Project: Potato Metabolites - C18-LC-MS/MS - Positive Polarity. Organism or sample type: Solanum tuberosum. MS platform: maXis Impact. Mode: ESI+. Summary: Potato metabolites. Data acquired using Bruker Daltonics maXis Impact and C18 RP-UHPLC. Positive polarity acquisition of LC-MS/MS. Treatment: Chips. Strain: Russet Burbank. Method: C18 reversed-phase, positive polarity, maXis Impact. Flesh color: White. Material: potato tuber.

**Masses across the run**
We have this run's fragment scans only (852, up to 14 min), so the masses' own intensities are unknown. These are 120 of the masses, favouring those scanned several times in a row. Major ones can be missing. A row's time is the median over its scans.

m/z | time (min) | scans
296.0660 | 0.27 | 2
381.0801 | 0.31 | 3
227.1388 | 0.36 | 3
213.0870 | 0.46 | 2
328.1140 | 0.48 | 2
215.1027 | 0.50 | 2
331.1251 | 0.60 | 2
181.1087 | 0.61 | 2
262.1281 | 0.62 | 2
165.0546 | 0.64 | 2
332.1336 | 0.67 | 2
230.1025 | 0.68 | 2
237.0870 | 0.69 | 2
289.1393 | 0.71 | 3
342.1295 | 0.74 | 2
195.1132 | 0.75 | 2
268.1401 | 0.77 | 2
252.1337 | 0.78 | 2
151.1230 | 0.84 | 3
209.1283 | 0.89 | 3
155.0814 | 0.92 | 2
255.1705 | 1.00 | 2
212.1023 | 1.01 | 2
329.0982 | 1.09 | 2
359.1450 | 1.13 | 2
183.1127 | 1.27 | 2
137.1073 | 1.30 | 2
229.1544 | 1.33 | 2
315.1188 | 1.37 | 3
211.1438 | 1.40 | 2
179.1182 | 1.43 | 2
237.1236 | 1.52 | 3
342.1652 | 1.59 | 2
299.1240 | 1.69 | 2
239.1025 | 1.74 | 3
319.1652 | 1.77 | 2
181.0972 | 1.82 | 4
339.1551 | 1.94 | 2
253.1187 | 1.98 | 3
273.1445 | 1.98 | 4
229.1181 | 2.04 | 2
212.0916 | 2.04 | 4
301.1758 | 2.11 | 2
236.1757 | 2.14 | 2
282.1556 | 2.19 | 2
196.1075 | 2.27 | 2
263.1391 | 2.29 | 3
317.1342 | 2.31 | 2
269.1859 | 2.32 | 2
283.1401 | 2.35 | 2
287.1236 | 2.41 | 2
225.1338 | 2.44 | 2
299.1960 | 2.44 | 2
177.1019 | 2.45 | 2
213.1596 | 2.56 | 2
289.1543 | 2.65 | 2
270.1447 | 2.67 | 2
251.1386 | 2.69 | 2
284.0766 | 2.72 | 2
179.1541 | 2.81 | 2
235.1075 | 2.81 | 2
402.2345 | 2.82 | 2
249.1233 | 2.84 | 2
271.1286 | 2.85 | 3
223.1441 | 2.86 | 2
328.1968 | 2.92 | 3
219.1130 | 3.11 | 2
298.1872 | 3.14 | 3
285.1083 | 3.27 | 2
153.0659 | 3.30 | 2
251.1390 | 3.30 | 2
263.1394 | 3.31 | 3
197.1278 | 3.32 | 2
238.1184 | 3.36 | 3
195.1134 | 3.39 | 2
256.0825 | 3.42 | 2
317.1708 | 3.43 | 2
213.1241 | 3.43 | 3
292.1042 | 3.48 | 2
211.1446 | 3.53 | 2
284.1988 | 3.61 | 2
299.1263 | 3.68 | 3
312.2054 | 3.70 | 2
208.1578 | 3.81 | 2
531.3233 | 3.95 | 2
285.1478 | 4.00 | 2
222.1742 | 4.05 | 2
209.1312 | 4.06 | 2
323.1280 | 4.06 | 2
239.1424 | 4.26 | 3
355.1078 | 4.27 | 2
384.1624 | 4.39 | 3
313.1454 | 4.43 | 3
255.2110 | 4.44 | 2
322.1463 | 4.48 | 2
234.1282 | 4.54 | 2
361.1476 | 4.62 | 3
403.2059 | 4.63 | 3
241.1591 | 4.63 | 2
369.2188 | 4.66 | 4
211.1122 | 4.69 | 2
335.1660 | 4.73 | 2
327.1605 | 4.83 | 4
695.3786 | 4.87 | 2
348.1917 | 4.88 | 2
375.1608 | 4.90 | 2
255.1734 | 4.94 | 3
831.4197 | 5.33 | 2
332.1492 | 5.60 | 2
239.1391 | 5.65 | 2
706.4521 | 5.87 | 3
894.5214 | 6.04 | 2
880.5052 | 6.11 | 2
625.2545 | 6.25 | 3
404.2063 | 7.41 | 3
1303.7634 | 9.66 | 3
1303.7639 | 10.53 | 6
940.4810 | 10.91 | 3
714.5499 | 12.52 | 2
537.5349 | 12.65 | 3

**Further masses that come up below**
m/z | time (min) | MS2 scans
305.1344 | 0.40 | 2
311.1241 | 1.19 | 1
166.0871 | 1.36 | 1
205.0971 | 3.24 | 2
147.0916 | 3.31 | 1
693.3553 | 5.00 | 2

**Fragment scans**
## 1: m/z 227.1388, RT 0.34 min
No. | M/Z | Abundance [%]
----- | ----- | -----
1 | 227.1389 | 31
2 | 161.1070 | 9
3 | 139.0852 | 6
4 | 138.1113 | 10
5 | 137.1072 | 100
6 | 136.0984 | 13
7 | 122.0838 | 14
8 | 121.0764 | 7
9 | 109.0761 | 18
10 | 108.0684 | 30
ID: C11H19N2O3+; most likely C11H18N2O3 as [M+H]+. No structure assigned. Confidence 0.96.
Fragment ions: 108.0684 = C6H8N2+•; 109.0761 = C6H9N2+ (C5H10O3 lost); 121.0764 = C7H9N2+ (C4H10O3 lost); 122.0838 = C7H10N2+•; 136.0984 = C8H12N2+•; 137.1072 = C8H13N2+ (C3H6O3 lost); 161.1070 = C10H13N2+; 227.1389 = precursor

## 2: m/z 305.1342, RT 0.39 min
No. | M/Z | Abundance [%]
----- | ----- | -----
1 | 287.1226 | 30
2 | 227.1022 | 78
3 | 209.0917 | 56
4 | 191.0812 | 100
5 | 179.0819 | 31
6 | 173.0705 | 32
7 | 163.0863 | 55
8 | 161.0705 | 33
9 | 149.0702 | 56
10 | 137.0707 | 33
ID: Formula C12H20N2O7, ion [M+H]+. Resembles Deoxyfructosazine (OC(CO)C(O)Cc1cnc(C(O)C(O)C(O)CO)cn1) but not peak for peak; possibly an isomer. (Organoheterocyclic compounds / Diazines).
Fragment ions: 137.0707 = C7H9N2O+ (C5H12O6 lost); 149.0702 = C8H9N2O+; 161.0705 = C9H9N2O+; 163.0863 = C9H11N2O+; 173.0705 = C10H9N2O+; 179.0819 = C9H11N2O2+; 191.0812 = C10H11N2O2+; 209.0917 = C10H13N2O3+; 227.1022 = C10H15N2O4+ (C2H6O3 lost); 287.1226 = C12H19N2O6+ (H2O lost)

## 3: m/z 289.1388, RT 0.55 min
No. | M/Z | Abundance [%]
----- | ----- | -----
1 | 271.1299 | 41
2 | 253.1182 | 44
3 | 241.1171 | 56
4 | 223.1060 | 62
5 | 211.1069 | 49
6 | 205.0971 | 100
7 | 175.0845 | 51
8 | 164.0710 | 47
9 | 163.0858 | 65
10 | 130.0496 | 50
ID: C12H21N2O6+; most likely C12H20N2O6 as [M+H]+. No structure assigned. Confidence 0.97. Likely class: Diazines.
Fragment ions: 130.0496 = C5H8NO3+ (C7H13NO3 lost); 163.0858 = C9H11N2O+; 164.0710 = C9H10NO2+; 205.0971 = C11H13N2O2+; 211.1069 = C10H15N2O3+ (C2H6O3 lost); 223.1060 = C11H15N2O3+; 241.1171 = C11H17N2O4+ (CH4O2 lost); 253.1182 = C12H17N2O4+ (2 H2O lost); 271.1299 = C12H19N2O5+ (H2O lost)

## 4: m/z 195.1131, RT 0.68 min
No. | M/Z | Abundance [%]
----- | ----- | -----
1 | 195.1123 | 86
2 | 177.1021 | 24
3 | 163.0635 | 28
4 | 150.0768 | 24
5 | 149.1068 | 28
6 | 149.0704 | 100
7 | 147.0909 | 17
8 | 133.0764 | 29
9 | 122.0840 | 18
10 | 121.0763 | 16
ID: C10H15N2O2+; most likely C10H14N2O2 as [M+H]+. No structure assigned. Confidence 0.76.
Fragment ions: 121.0763 = C7H9N2+ (C3H6O2 lost); 122.0840 = C7H10N2+•; 133.0764 = C8H9N2+ (C2H6O2 lost); 149.0704 = C8H9N2O+ (C2H6O lost); 149.1068 = C9H13N2+ (CH2O2 lost); 163.0635 = C9H9NO2+•; 177.1021 = C10H13N2O+ (H2O lost); 195.1123 = precursor

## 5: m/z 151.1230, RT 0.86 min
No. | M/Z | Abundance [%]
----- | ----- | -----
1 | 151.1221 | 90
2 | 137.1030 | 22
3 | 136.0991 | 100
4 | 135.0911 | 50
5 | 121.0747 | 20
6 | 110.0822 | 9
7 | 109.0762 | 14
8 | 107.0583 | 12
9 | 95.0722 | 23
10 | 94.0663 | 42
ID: C9H15N2+; most likely C9H14N2 as [M+H]+. No structure assigned. Confidence 0.95. Likely class: Diazines.
Fragment ions: 94.0663 = C6H8N+ (C3H7N lost); 109.0762 = C6H9N2+ (C3H6 lost); 121.0747 = C7H9N2+ (C2H6 lost); 136.0991 = C8H12N2+•; 151.1221 = precursor

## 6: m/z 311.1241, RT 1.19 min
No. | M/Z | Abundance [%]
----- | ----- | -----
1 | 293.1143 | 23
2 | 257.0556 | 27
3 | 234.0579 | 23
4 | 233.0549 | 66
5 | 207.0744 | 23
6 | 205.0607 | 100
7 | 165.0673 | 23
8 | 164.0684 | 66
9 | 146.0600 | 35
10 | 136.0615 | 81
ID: Likely Glutamyltyrosine, NC(CCC(=O)NC(Cc1ccc(O)cc1)C(=O)O)C(=O)O (C14H18N2O6, [M+H]+). Confidence 0.81. Likely class: Carboxylic acids and derivatives. A better scan would help confirm this.
Fragment ions: 136.0615 = C4H10NO4+ (C10H9NO2 lost); 146.0600 = C9H8NO+ (C5H11NO5 lost); 205.0607 = C10H9N2O3+ (C4H10O3 lost); 233.0549 = C11H9N2O4+; 293.1143 = C14H17N2O5+ (H2O lost)
Possible structures for C14H18N2O6 [M+H]+ (probability): Glutamyltyrosine, NC(CCC(=O)NC(Cc1ccc(O)cc1)C(=O)O)C(=O)O (0.81); not listed (0.19)

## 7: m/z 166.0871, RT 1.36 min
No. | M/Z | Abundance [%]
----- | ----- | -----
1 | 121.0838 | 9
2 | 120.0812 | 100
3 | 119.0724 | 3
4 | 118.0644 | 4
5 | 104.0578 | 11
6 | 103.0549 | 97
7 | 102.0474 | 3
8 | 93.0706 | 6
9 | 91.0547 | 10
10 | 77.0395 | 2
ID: Phenylalanine, C9H11NO2, [M+H]+, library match (level 2). SMILES c1cccc(CC(N)C(=O)O)c1. Class: Carboxylic acids and derivatives.
Fragment ions: 91.0547 = C7H7+ benzyl/tropylium; 93.0706 = C7H9+ from *Cc1ccccc1; 103.0549 = C8H7+ (CH5NO2 lost); 120.0812 = C8H10N+ phenylalanine immonium

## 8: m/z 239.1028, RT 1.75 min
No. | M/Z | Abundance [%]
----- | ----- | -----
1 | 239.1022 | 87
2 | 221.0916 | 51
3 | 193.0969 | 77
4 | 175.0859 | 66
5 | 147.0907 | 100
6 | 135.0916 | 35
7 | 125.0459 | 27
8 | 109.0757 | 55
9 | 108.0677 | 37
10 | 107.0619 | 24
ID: C11H15N2O4+; most likely C11H14N2O4 as [M+H]+. No structure assigned. Confidence 0.96. Likely class: Carboxylic acids and derivatives.
Fragment ions: 108.0677 = C6H8N2+•; 109.0757 = C6H9N2+ (C5H6O4 lost); 125.0459 = C6H7NO2+•; 175.0859 = C10H11N2O+ (CH2O2 + H2O lost); 193.0969 = C10H13N2O2+ (CH2O2 lost); 221.0916 = C11H13N2O3+ (H2O lost); 239.1022 = precursor

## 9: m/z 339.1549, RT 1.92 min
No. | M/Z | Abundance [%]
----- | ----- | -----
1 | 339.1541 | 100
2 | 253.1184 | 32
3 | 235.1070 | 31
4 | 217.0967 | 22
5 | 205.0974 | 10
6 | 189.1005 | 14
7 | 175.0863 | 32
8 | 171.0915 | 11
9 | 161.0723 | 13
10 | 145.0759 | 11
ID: C16H23N2O6+; most likely C16H22N2O6 as [M+H]+. No structure assigned. Confidence 0.87.
Fragment ions: 145.0759 = C9H9N2+ (C7H14O6 lost); 171.0915 = C11H11N2+ (C5H12O6 lost); 175.0863 = C10H11N2O+ (C6H12O5 lost); 205.0974 = C11H13N2O2+ (C5H10O4 lost); 217.0967 = C12H13N2O2+ (C4H10O4 lost); 235.1070 = C12H15N2O3+ (C4H8O3 lost); 253.1184 = C12H17N2O4+ (C4H6O2 lost); 339.1541 = precursor

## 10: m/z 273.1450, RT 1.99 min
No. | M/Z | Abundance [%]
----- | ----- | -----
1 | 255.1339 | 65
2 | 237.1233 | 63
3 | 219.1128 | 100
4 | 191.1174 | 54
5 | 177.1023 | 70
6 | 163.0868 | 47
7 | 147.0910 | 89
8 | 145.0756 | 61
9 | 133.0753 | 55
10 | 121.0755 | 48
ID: C12H21N2O5+; most likely C12H20N2O5 as [M+H]+. No structure assigned. Confidence 0.99. Likely class: Diazines.
Fragment ions: 121.0755 = C7H9N2+ (C5H12O5 lost); 133.0753 = C8H9N2+; 145.0756 = C9H9N2+; 163.0868 = C9H11N2O+; 177.1023 = C10H13N2O+; 191.1174 = C11H15N2O+; 219.1128 = C12H15N2O2+ (3 H2O lost); 237.1233 = C12H17N2O3+ (2 H2O lost); 255.1339 = C12H19N2O4+ (H2O lost)
Possible structures for C12H20N2O5 [M+H]+ (probability): 4-[5-(3,4-dihydroxybutyl)pyrazin-2-yl]butane-1,2,3-triol, OCC(O)CCc1cnc(CC(O)C(O)CO)cn1 (0.18); not listed (0.82)

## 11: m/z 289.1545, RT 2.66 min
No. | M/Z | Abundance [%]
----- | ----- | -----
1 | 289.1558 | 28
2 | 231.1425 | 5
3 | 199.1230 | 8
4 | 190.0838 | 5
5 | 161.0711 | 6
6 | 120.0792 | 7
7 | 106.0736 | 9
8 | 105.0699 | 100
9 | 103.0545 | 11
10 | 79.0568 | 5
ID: C16H21N2O3+; most likely C16H20N2O3 as [M+H]+. No structure assigned. Confidence 0.81.
Fragment ions: 103.0545 = C8H7+ (C8H14N2O3 lost); 105.0699 = C8H9+ (C8H12N2O3 lost); 161.0711 = C9H9N2O+ (C7H12O2 lost); 199.1230 = C13H15N2+ (C3H6O3 lost); 289.1558 = precursor

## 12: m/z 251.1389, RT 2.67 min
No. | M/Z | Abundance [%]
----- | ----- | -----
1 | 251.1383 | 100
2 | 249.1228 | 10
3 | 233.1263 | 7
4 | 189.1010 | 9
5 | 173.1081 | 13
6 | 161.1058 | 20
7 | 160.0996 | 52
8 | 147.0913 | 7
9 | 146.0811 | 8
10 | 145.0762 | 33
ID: C13H19N2O3+; most likely C13H18N2O3 as [M+H]+. No structure assigned. Confidence 0.75.
Fragment ions: 145.0762 = C9H9N2+ (C4H10O3 lost); 160.0996 = C10H12N2+•; 173.1081 = C11H13N2+ (C2H6O3 lost); 189.1010 = C11H13N2O+ (C2H6O2 lost); 251.1383 = precursor

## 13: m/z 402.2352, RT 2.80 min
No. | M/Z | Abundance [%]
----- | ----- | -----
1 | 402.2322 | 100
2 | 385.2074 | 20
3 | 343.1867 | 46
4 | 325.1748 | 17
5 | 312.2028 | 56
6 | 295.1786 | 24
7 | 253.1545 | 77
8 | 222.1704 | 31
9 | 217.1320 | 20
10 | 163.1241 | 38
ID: C17H32N5O6+; most likely C17H31N5O6 as [M+H]+. No structure assigned. Confidence 0.76.
Fragment ions: 163.1241 = C10H15N2+; 253.1545 = C13H21N2O3+ (C4H11N3O3 lost); 312.2028 = C14H26N5O3+ (C3H6O3 lost); 325.1748 = C16H25N2O5+ (CH7N3O lost); 343.1867 = C16H27N2O6+ (CH5N3 lost); 385.2074 = C17H29N4O6+ (NH3 lost); 402.2322 = precursor

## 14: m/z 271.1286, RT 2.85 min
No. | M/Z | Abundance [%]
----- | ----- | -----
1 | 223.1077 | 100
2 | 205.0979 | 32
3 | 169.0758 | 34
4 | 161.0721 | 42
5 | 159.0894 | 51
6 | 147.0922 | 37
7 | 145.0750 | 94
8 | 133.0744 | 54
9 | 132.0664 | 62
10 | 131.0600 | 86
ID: [M+H]+ of C12H18N2O5; a weak lead is OCC(O)C=Cc1cnc(CC(O)C(O)CO)cn1 or something close to it. Confidence 0.51.
Fragment ions: 131.0600 = C8H7N2+; 132.0664 = C5H10NO3+ (C7H9NO2 lost); 145.0750 = C9H9N2+; 169.0758 = C11H9N2+; 205.0979 = C11H13N2O2+; 223.1077 = C11H15N2O3+ (CH4O2 lost)
Possible structures for C12H18N2O5 [M+H]+ (probability): OCC(O)C=Cc1cnc(CC(O)C(O)CO)cn1 (0.21); not listed (0.79)

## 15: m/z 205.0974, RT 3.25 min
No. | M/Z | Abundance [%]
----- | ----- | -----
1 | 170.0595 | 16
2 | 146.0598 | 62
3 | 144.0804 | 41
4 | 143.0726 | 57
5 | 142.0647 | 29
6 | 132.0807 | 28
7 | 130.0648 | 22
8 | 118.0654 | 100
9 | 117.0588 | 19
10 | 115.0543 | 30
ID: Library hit: Tryptophan; C11H12N2O2; [M+H]+; NC(Cc1c[nH]c2ccccc12)C(=O)O. Belongs to Indoles and derivatives.
Fragment ions: 115.0543 = C9H7+ (C2H6N2O2 lost); 118.0654 = C8H8N+ from *c1c[nH]c2ccccc12; 130.0648 = C9H8N+ indolylmethyl (quinolinium); 132.0807 = C9H10N+ from *Cc1c[nH]c2ccccc12; 142.0647 = C10H8N+ (CH5NO2 lost); 143.0726 = C10H9N+•; 144.0804 = C10H10N+ (CH3NO2 lost); 146.0598 = C9H8NO+ (C2H5NO lost); 170.0595 = C11H8NO+ (H2O + NH3 lost)

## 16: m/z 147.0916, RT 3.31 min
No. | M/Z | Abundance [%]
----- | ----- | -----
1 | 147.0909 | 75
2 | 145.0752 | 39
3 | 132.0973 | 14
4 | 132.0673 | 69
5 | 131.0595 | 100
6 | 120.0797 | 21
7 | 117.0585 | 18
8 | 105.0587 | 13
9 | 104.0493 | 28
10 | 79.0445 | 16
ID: Tentatively Dimethylbenzimidazole, Cc1cc2nc[nH]c2cc1C (C9H10N2, [M+H]+). Confidence 0.62.
Fragment ions: 104.0493 = C7H6N+ (C2H5N lost); 120.0797 = C8H10N+ (HCN lost); 131.0595 = C8H7N2+ (CH4 lost); 132.0673 = C8H8N2+•
Possible structures for C9H10N2 [M+H]+ (probability): Dimethylbenzimidazole, Cc1cc2nc[nH]c2cc1C (0.62); not listed (0.38)

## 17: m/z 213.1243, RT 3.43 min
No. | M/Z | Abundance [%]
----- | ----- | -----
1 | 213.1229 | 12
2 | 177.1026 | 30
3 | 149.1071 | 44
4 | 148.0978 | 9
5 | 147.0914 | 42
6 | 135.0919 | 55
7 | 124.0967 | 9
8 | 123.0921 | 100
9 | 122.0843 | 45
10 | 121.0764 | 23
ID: C10H17N2O3+; most likely C10H16N2O3 as [M+H]+. No structure assigned. Confidence 0.99. Likely class: Diazines.
Fragment ions: 121.0764 = C7H9N2+ (C3H8O3 lost); 122.0843 = C7H10N2+•; 123.0921 = C7H11N2+ (C3H6O3 lost); 149.1071 = C9H13N2+ (CH2O2 + H2O lost); 177.1026 = C10H13N2O+ (2 H2O lost); 213.1229 = precursor
Possible structures for C10H16N2O3 [M+H]+ (probability): 4-(5,6-dimethylpyrazin-2-yl)butane-1,2,3-triol, Cc1ncc(CC(O)C(O)CO)nc1C (0.13); Cc1cnc(C)c(CC(O)C(O)CO)n1 (in silico) (0.06); Cc1cnc(CC(O)C(O)CO)c(C)n1 (in silico) (0.03); not listed (0.78)

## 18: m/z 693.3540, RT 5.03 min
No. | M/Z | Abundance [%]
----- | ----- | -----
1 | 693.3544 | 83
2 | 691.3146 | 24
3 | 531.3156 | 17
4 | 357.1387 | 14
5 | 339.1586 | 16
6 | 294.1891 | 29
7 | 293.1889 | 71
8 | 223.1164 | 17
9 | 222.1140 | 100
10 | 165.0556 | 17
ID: Tentatively O=C(C=Cc1ccc(O)c(O)c1)NCCCN(CCCCNCCCNC(=O)CCc1ccc(O)c(O)c1)C(=O)CCc1ccc(O)c(O)c1 (C37H48N4O9, [M+H]+). Confidence 0.67. Likely class: Phenols. A better scan would help confirm this.
Fragment ions: 165.0556 = C9H9O3+; 222.1140 = C12H16NO3+; 293.1889 = C21H25O+; 693.3544 = precursor
Possible structures for C37H48N4O9 [M+H]+ (probability): O=C(C=Cc1ccc(O)c(O)c1)NCCCN(CCCCNCCCNC(=O)CCc1ccc(O)c(O)c1)C(=O)CCc1ccc(O)c(O)c1 (0.67); not listed (0.33)

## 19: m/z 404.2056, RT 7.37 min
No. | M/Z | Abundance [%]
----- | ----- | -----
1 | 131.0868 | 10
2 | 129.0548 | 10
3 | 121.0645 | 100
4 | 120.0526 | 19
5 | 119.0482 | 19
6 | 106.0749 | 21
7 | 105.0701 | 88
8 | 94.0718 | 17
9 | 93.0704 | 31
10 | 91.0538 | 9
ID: C22H30NO6+; most likely C22H26O6 as [M+NH4]+. No structure assigned. Confidence 0.93.
Fragment ions: 91.0538 = C7H7+; 93.0704 = C7H9+; 105.0701 = C8H9+; 119.0482 = C8H7O+; 121.0645 = C8H9O+; 129.0548 = C6H9O3+
Possible structures for C22H26O6 [M+NH4]+ (probability): Cc1ccc(C2OC3COC(c4ccc(C)cc4)OC3C(C(O)CO)O2)cc1 (0.46); Cc1ccc(C2OCC(C(O)C(O)C3COC(c4ccc(C)cc4)O3)O2)cc1 (0.08); Cc1ccccc1C1OC2COC(c3ccccc3C)OC2C(C(O)CO)O1 (0.05); Cc1ccc(C2OCC(C3OC(c4ccc(C)cc4)OC3C(O)CO)O2)cc1 (0.05); not listed (0.36)

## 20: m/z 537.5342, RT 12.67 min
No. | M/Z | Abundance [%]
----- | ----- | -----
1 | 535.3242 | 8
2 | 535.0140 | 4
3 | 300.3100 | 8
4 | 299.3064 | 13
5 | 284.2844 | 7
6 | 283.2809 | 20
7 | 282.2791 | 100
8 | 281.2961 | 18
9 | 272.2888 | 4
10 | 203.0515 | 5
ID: C34H69N2O2+; most likely C34H68N2O2 as [M+H]+. No structure assigned. A better scan would help confirm this. Confidence 0.86.
Fragment ions: 281.2961 = C18H37N2+; 282.2791 = C18H36NO+; 299.3064 = C18H39N2O+
Possible structures for C34H68N2O2 [M+H]+ (probability): N-[2-(hexadecanoylamino)ethyl]hexadecanamide, CCCCCCCCCCCCCCCC(=O)NCCNC(=O)CCCCCCCCCCCCCCC (0.37); 2-hexyl-N-[2-(2-hexyldecanoylamino)ethyl]decanamide, CCCCCCCCC(CCCCCC)C(=O)NCCNC(=O)C(CCCCCC)CCCCCCCC (0.05); not listed (0.58)

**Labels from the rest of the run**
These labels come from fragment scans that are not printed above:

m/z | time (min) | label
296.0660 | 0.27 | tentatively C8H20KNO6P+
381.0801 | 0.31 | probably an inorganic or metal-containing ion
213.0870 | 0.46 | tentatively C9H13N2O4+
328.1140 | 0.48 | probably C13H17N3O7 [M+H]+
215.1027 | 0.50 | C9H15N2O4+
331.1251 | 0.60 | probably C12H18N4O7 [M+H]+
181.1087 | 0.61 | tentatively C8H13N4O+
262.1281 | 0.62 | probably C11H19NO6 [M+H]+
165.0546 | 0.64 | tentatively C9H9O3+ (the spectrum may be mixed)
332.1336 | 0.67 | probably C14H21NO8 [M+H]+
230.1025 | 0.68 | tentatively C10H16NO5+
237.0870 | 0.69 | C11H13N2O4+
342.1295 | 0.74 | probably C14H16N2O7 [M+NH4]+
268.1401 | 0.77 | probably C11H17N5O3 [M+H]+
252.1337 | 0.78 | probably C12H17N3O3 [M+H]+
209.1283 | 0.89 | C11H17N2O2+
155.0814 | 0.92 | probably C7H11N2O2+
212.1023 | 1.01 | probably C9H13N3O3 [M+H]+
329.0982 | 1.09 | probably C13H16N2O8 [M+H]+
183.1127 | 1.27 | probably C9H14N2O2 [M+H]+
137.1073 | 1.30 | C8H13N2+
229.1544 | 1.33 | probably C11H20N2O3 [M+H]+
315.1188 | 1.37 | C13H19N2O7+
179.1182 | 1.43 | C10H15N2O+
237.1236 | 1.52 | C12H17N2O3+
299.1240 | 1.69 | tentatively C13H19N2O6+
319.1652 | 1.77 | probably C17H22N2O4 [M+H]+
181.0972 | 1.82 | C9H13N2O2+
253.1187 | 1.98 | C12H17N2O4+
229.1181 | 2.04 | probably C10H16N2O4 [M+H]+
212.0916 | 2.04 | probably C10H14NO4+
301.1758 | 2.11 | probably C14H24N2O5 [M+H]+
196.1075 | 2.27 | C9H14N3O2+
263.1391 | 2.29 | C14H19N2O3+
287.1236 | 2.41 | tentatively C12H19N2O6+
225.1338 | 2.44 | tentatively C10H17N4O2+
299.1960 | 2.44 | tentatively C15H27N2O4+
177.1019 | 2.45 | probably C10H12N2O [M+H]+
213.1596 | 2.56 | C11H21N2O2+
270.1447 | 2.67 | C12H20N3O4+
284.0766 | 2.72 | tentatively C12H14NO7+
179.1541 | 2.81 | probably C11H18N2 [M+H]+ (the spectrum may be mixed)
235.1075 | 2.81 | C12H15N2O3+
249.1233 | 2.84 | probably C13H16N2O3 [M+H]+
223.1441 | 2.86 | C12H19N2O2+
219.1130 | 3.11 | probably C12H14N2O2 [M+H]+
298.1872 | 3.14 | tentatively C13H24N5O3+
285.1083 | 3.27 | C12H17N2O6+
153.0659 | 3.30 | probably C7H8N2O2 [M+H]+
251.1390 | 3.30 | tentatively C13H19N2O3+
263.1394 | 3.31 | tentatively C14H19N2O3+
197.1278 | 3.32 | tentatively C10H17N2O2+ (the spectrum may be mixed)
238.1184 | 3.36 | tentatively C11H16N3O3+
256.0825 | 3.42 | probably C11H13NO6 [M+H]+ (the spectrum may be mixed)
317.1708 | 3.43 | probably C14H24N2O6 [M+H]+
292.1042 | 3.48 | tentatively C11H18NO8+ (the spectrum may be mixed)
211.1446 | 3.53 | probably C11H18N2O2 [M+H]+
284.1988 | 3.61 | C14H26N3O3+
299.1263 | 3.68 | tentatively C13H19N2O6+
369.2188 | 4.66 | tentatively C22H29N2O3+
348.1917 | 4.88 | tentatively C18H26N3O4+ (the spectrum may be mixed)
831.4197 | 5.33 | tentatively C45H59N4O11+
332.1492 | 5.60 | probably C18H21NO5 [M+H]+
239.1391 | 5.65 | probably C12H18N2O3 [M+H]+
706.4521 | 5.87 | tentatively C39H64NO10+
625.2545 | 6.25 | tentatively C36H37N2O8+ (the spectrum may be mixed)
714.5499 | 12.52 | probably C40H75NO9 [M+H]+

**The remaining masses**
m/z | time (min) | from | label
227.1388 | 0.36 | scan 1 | probably C11H18N2O3 [M+H]+
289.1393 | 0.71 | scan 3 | probably C12H20N2O6 [M+H]+
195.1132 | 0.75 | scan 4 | probably C10H14N2O2 [M+H]+
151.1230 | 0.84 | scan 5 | probably C9H14N2 [M+H]+
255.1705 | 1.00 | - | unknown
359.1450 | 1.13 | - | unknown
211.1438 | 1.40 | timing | probably [M+H-H2O]+ of the molecule that gives 229.1544 (C11H20N2O3)
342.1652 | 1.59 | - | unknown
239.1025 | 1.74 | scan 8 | probably C11H14N2O4 [M+H]+
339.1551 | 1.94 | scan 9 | probably C16H22N2O6 [M+H]+
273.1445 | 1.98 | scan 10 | probably C12H20N2O5 [M+H]+
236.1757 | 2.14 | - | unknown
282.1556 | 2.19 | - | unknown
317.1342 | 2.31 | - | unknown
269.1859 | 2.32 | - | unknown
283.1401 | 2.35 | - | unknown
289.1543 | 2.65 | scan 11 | probably C16H20N2O3 [M+H]+
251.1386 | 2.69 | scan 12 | probably C13H18N2O3 [M+H]+
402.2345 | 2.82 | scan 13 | probably C17H31N5O6 [M+H]+
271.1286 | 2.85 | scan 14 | tentatively OCC(O)C=Cc1cnc(CC(O)C(O)CO)cn1 or an isomer, C12H18N2O5 [M+H]+
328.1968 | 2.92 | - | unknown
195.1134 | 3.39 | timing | probably [M+H-H2O]+ of the molecule that gives 213.1241 (C10H16N2O3)
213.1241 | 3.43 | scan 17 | probably C10H16N2O3 [M+H]+
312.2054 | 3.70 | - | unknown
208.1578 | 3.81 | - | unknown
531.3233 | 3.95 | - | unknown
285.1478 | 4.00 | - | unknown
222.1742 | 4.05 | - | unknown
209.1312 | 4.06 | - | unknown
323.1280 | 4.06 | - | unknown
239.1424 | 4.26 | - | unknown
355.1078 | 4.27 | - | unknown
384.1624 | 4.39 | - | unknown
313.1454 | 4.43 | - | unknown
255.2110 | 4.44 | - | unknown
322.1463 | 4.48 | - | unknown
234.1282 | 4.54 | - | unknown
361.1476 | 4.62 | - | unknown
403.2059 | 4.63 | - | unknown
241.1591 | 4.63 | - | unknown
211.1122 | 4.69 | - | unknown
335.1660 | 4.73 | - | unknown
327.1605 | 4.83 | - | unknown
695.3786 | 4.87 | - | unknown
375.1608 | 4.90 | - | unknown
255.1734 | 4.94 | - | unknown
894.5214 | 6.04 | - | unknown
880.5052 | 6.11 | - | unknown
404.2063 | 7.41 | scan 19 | probably C22H26O6 [M+NH4]+
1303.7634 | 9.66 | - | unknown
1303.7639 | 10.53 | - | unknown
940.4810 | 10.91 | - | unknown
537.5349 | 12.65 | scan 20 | probably C34H68N2O2 [M+H]+
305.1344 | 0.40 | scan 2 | tentatively Deoxyfructosazine or an isomer, C12H20N2O7 [M+H]+
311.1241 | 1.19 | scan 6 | likely Glutamyltyrosine, C14H18N2O6 [M+H]+
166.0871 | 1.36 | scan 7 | putatively Phenylalanine, C9H11NO2 [M+H]+
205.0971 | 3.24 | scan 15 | putatively Tryptophan, C11H12N2O2 [M+H]+
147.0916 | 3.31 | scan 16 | tentatively Dimethylbenzimidazole, C9H10N2 [M+H]+
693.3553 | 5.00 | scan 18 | tentatively O=C(C=Cc1ccc(O)c(O)c1)NCCCN(CCCCNCCCNC(=O)CCc1ccc(O)c(O)c1)C(=O)CCc1ccc(O)c(O)c1, C37H48N4O9 [M+H]+

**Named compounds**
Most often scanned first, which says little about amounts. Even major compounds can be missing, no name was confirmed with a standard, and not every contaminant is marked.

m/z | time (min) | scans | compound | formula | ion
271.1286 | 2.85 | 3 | tentatively OCC(O)C=Cc1cnc(CC(O)C(O)CO)cn1 or an isomer | C12H18N2O5 | [M+H]+
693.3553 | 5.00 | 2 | tentatively O=C(C=Cc1ccc(O)c(O)c1)NCCCN(CCCCNCCCNC(=O)CCc1ccc(O)c(O)c1)C(=O)CCc1ccc(O)c(O)c1 | C37H48N4O9 | [M+H]+
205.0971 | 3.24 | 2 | putatively Tryptophan | C11H12N2O2 | [M+H]+
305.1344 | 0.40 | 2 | tentatively Deoxyfructosazine or an isomer | C12H20N2O7 | [M+H]+
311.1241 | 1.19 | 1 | likely Glutamyltyrosine | C14H18N2O6 | [M+H]+
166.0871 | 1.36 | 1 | putatively Phenylalanine | C9H11NO2 | [M+H]+
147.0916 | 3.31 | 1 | tentatively Dimethylbenzimidazole | C9H10N2 | [M+H]+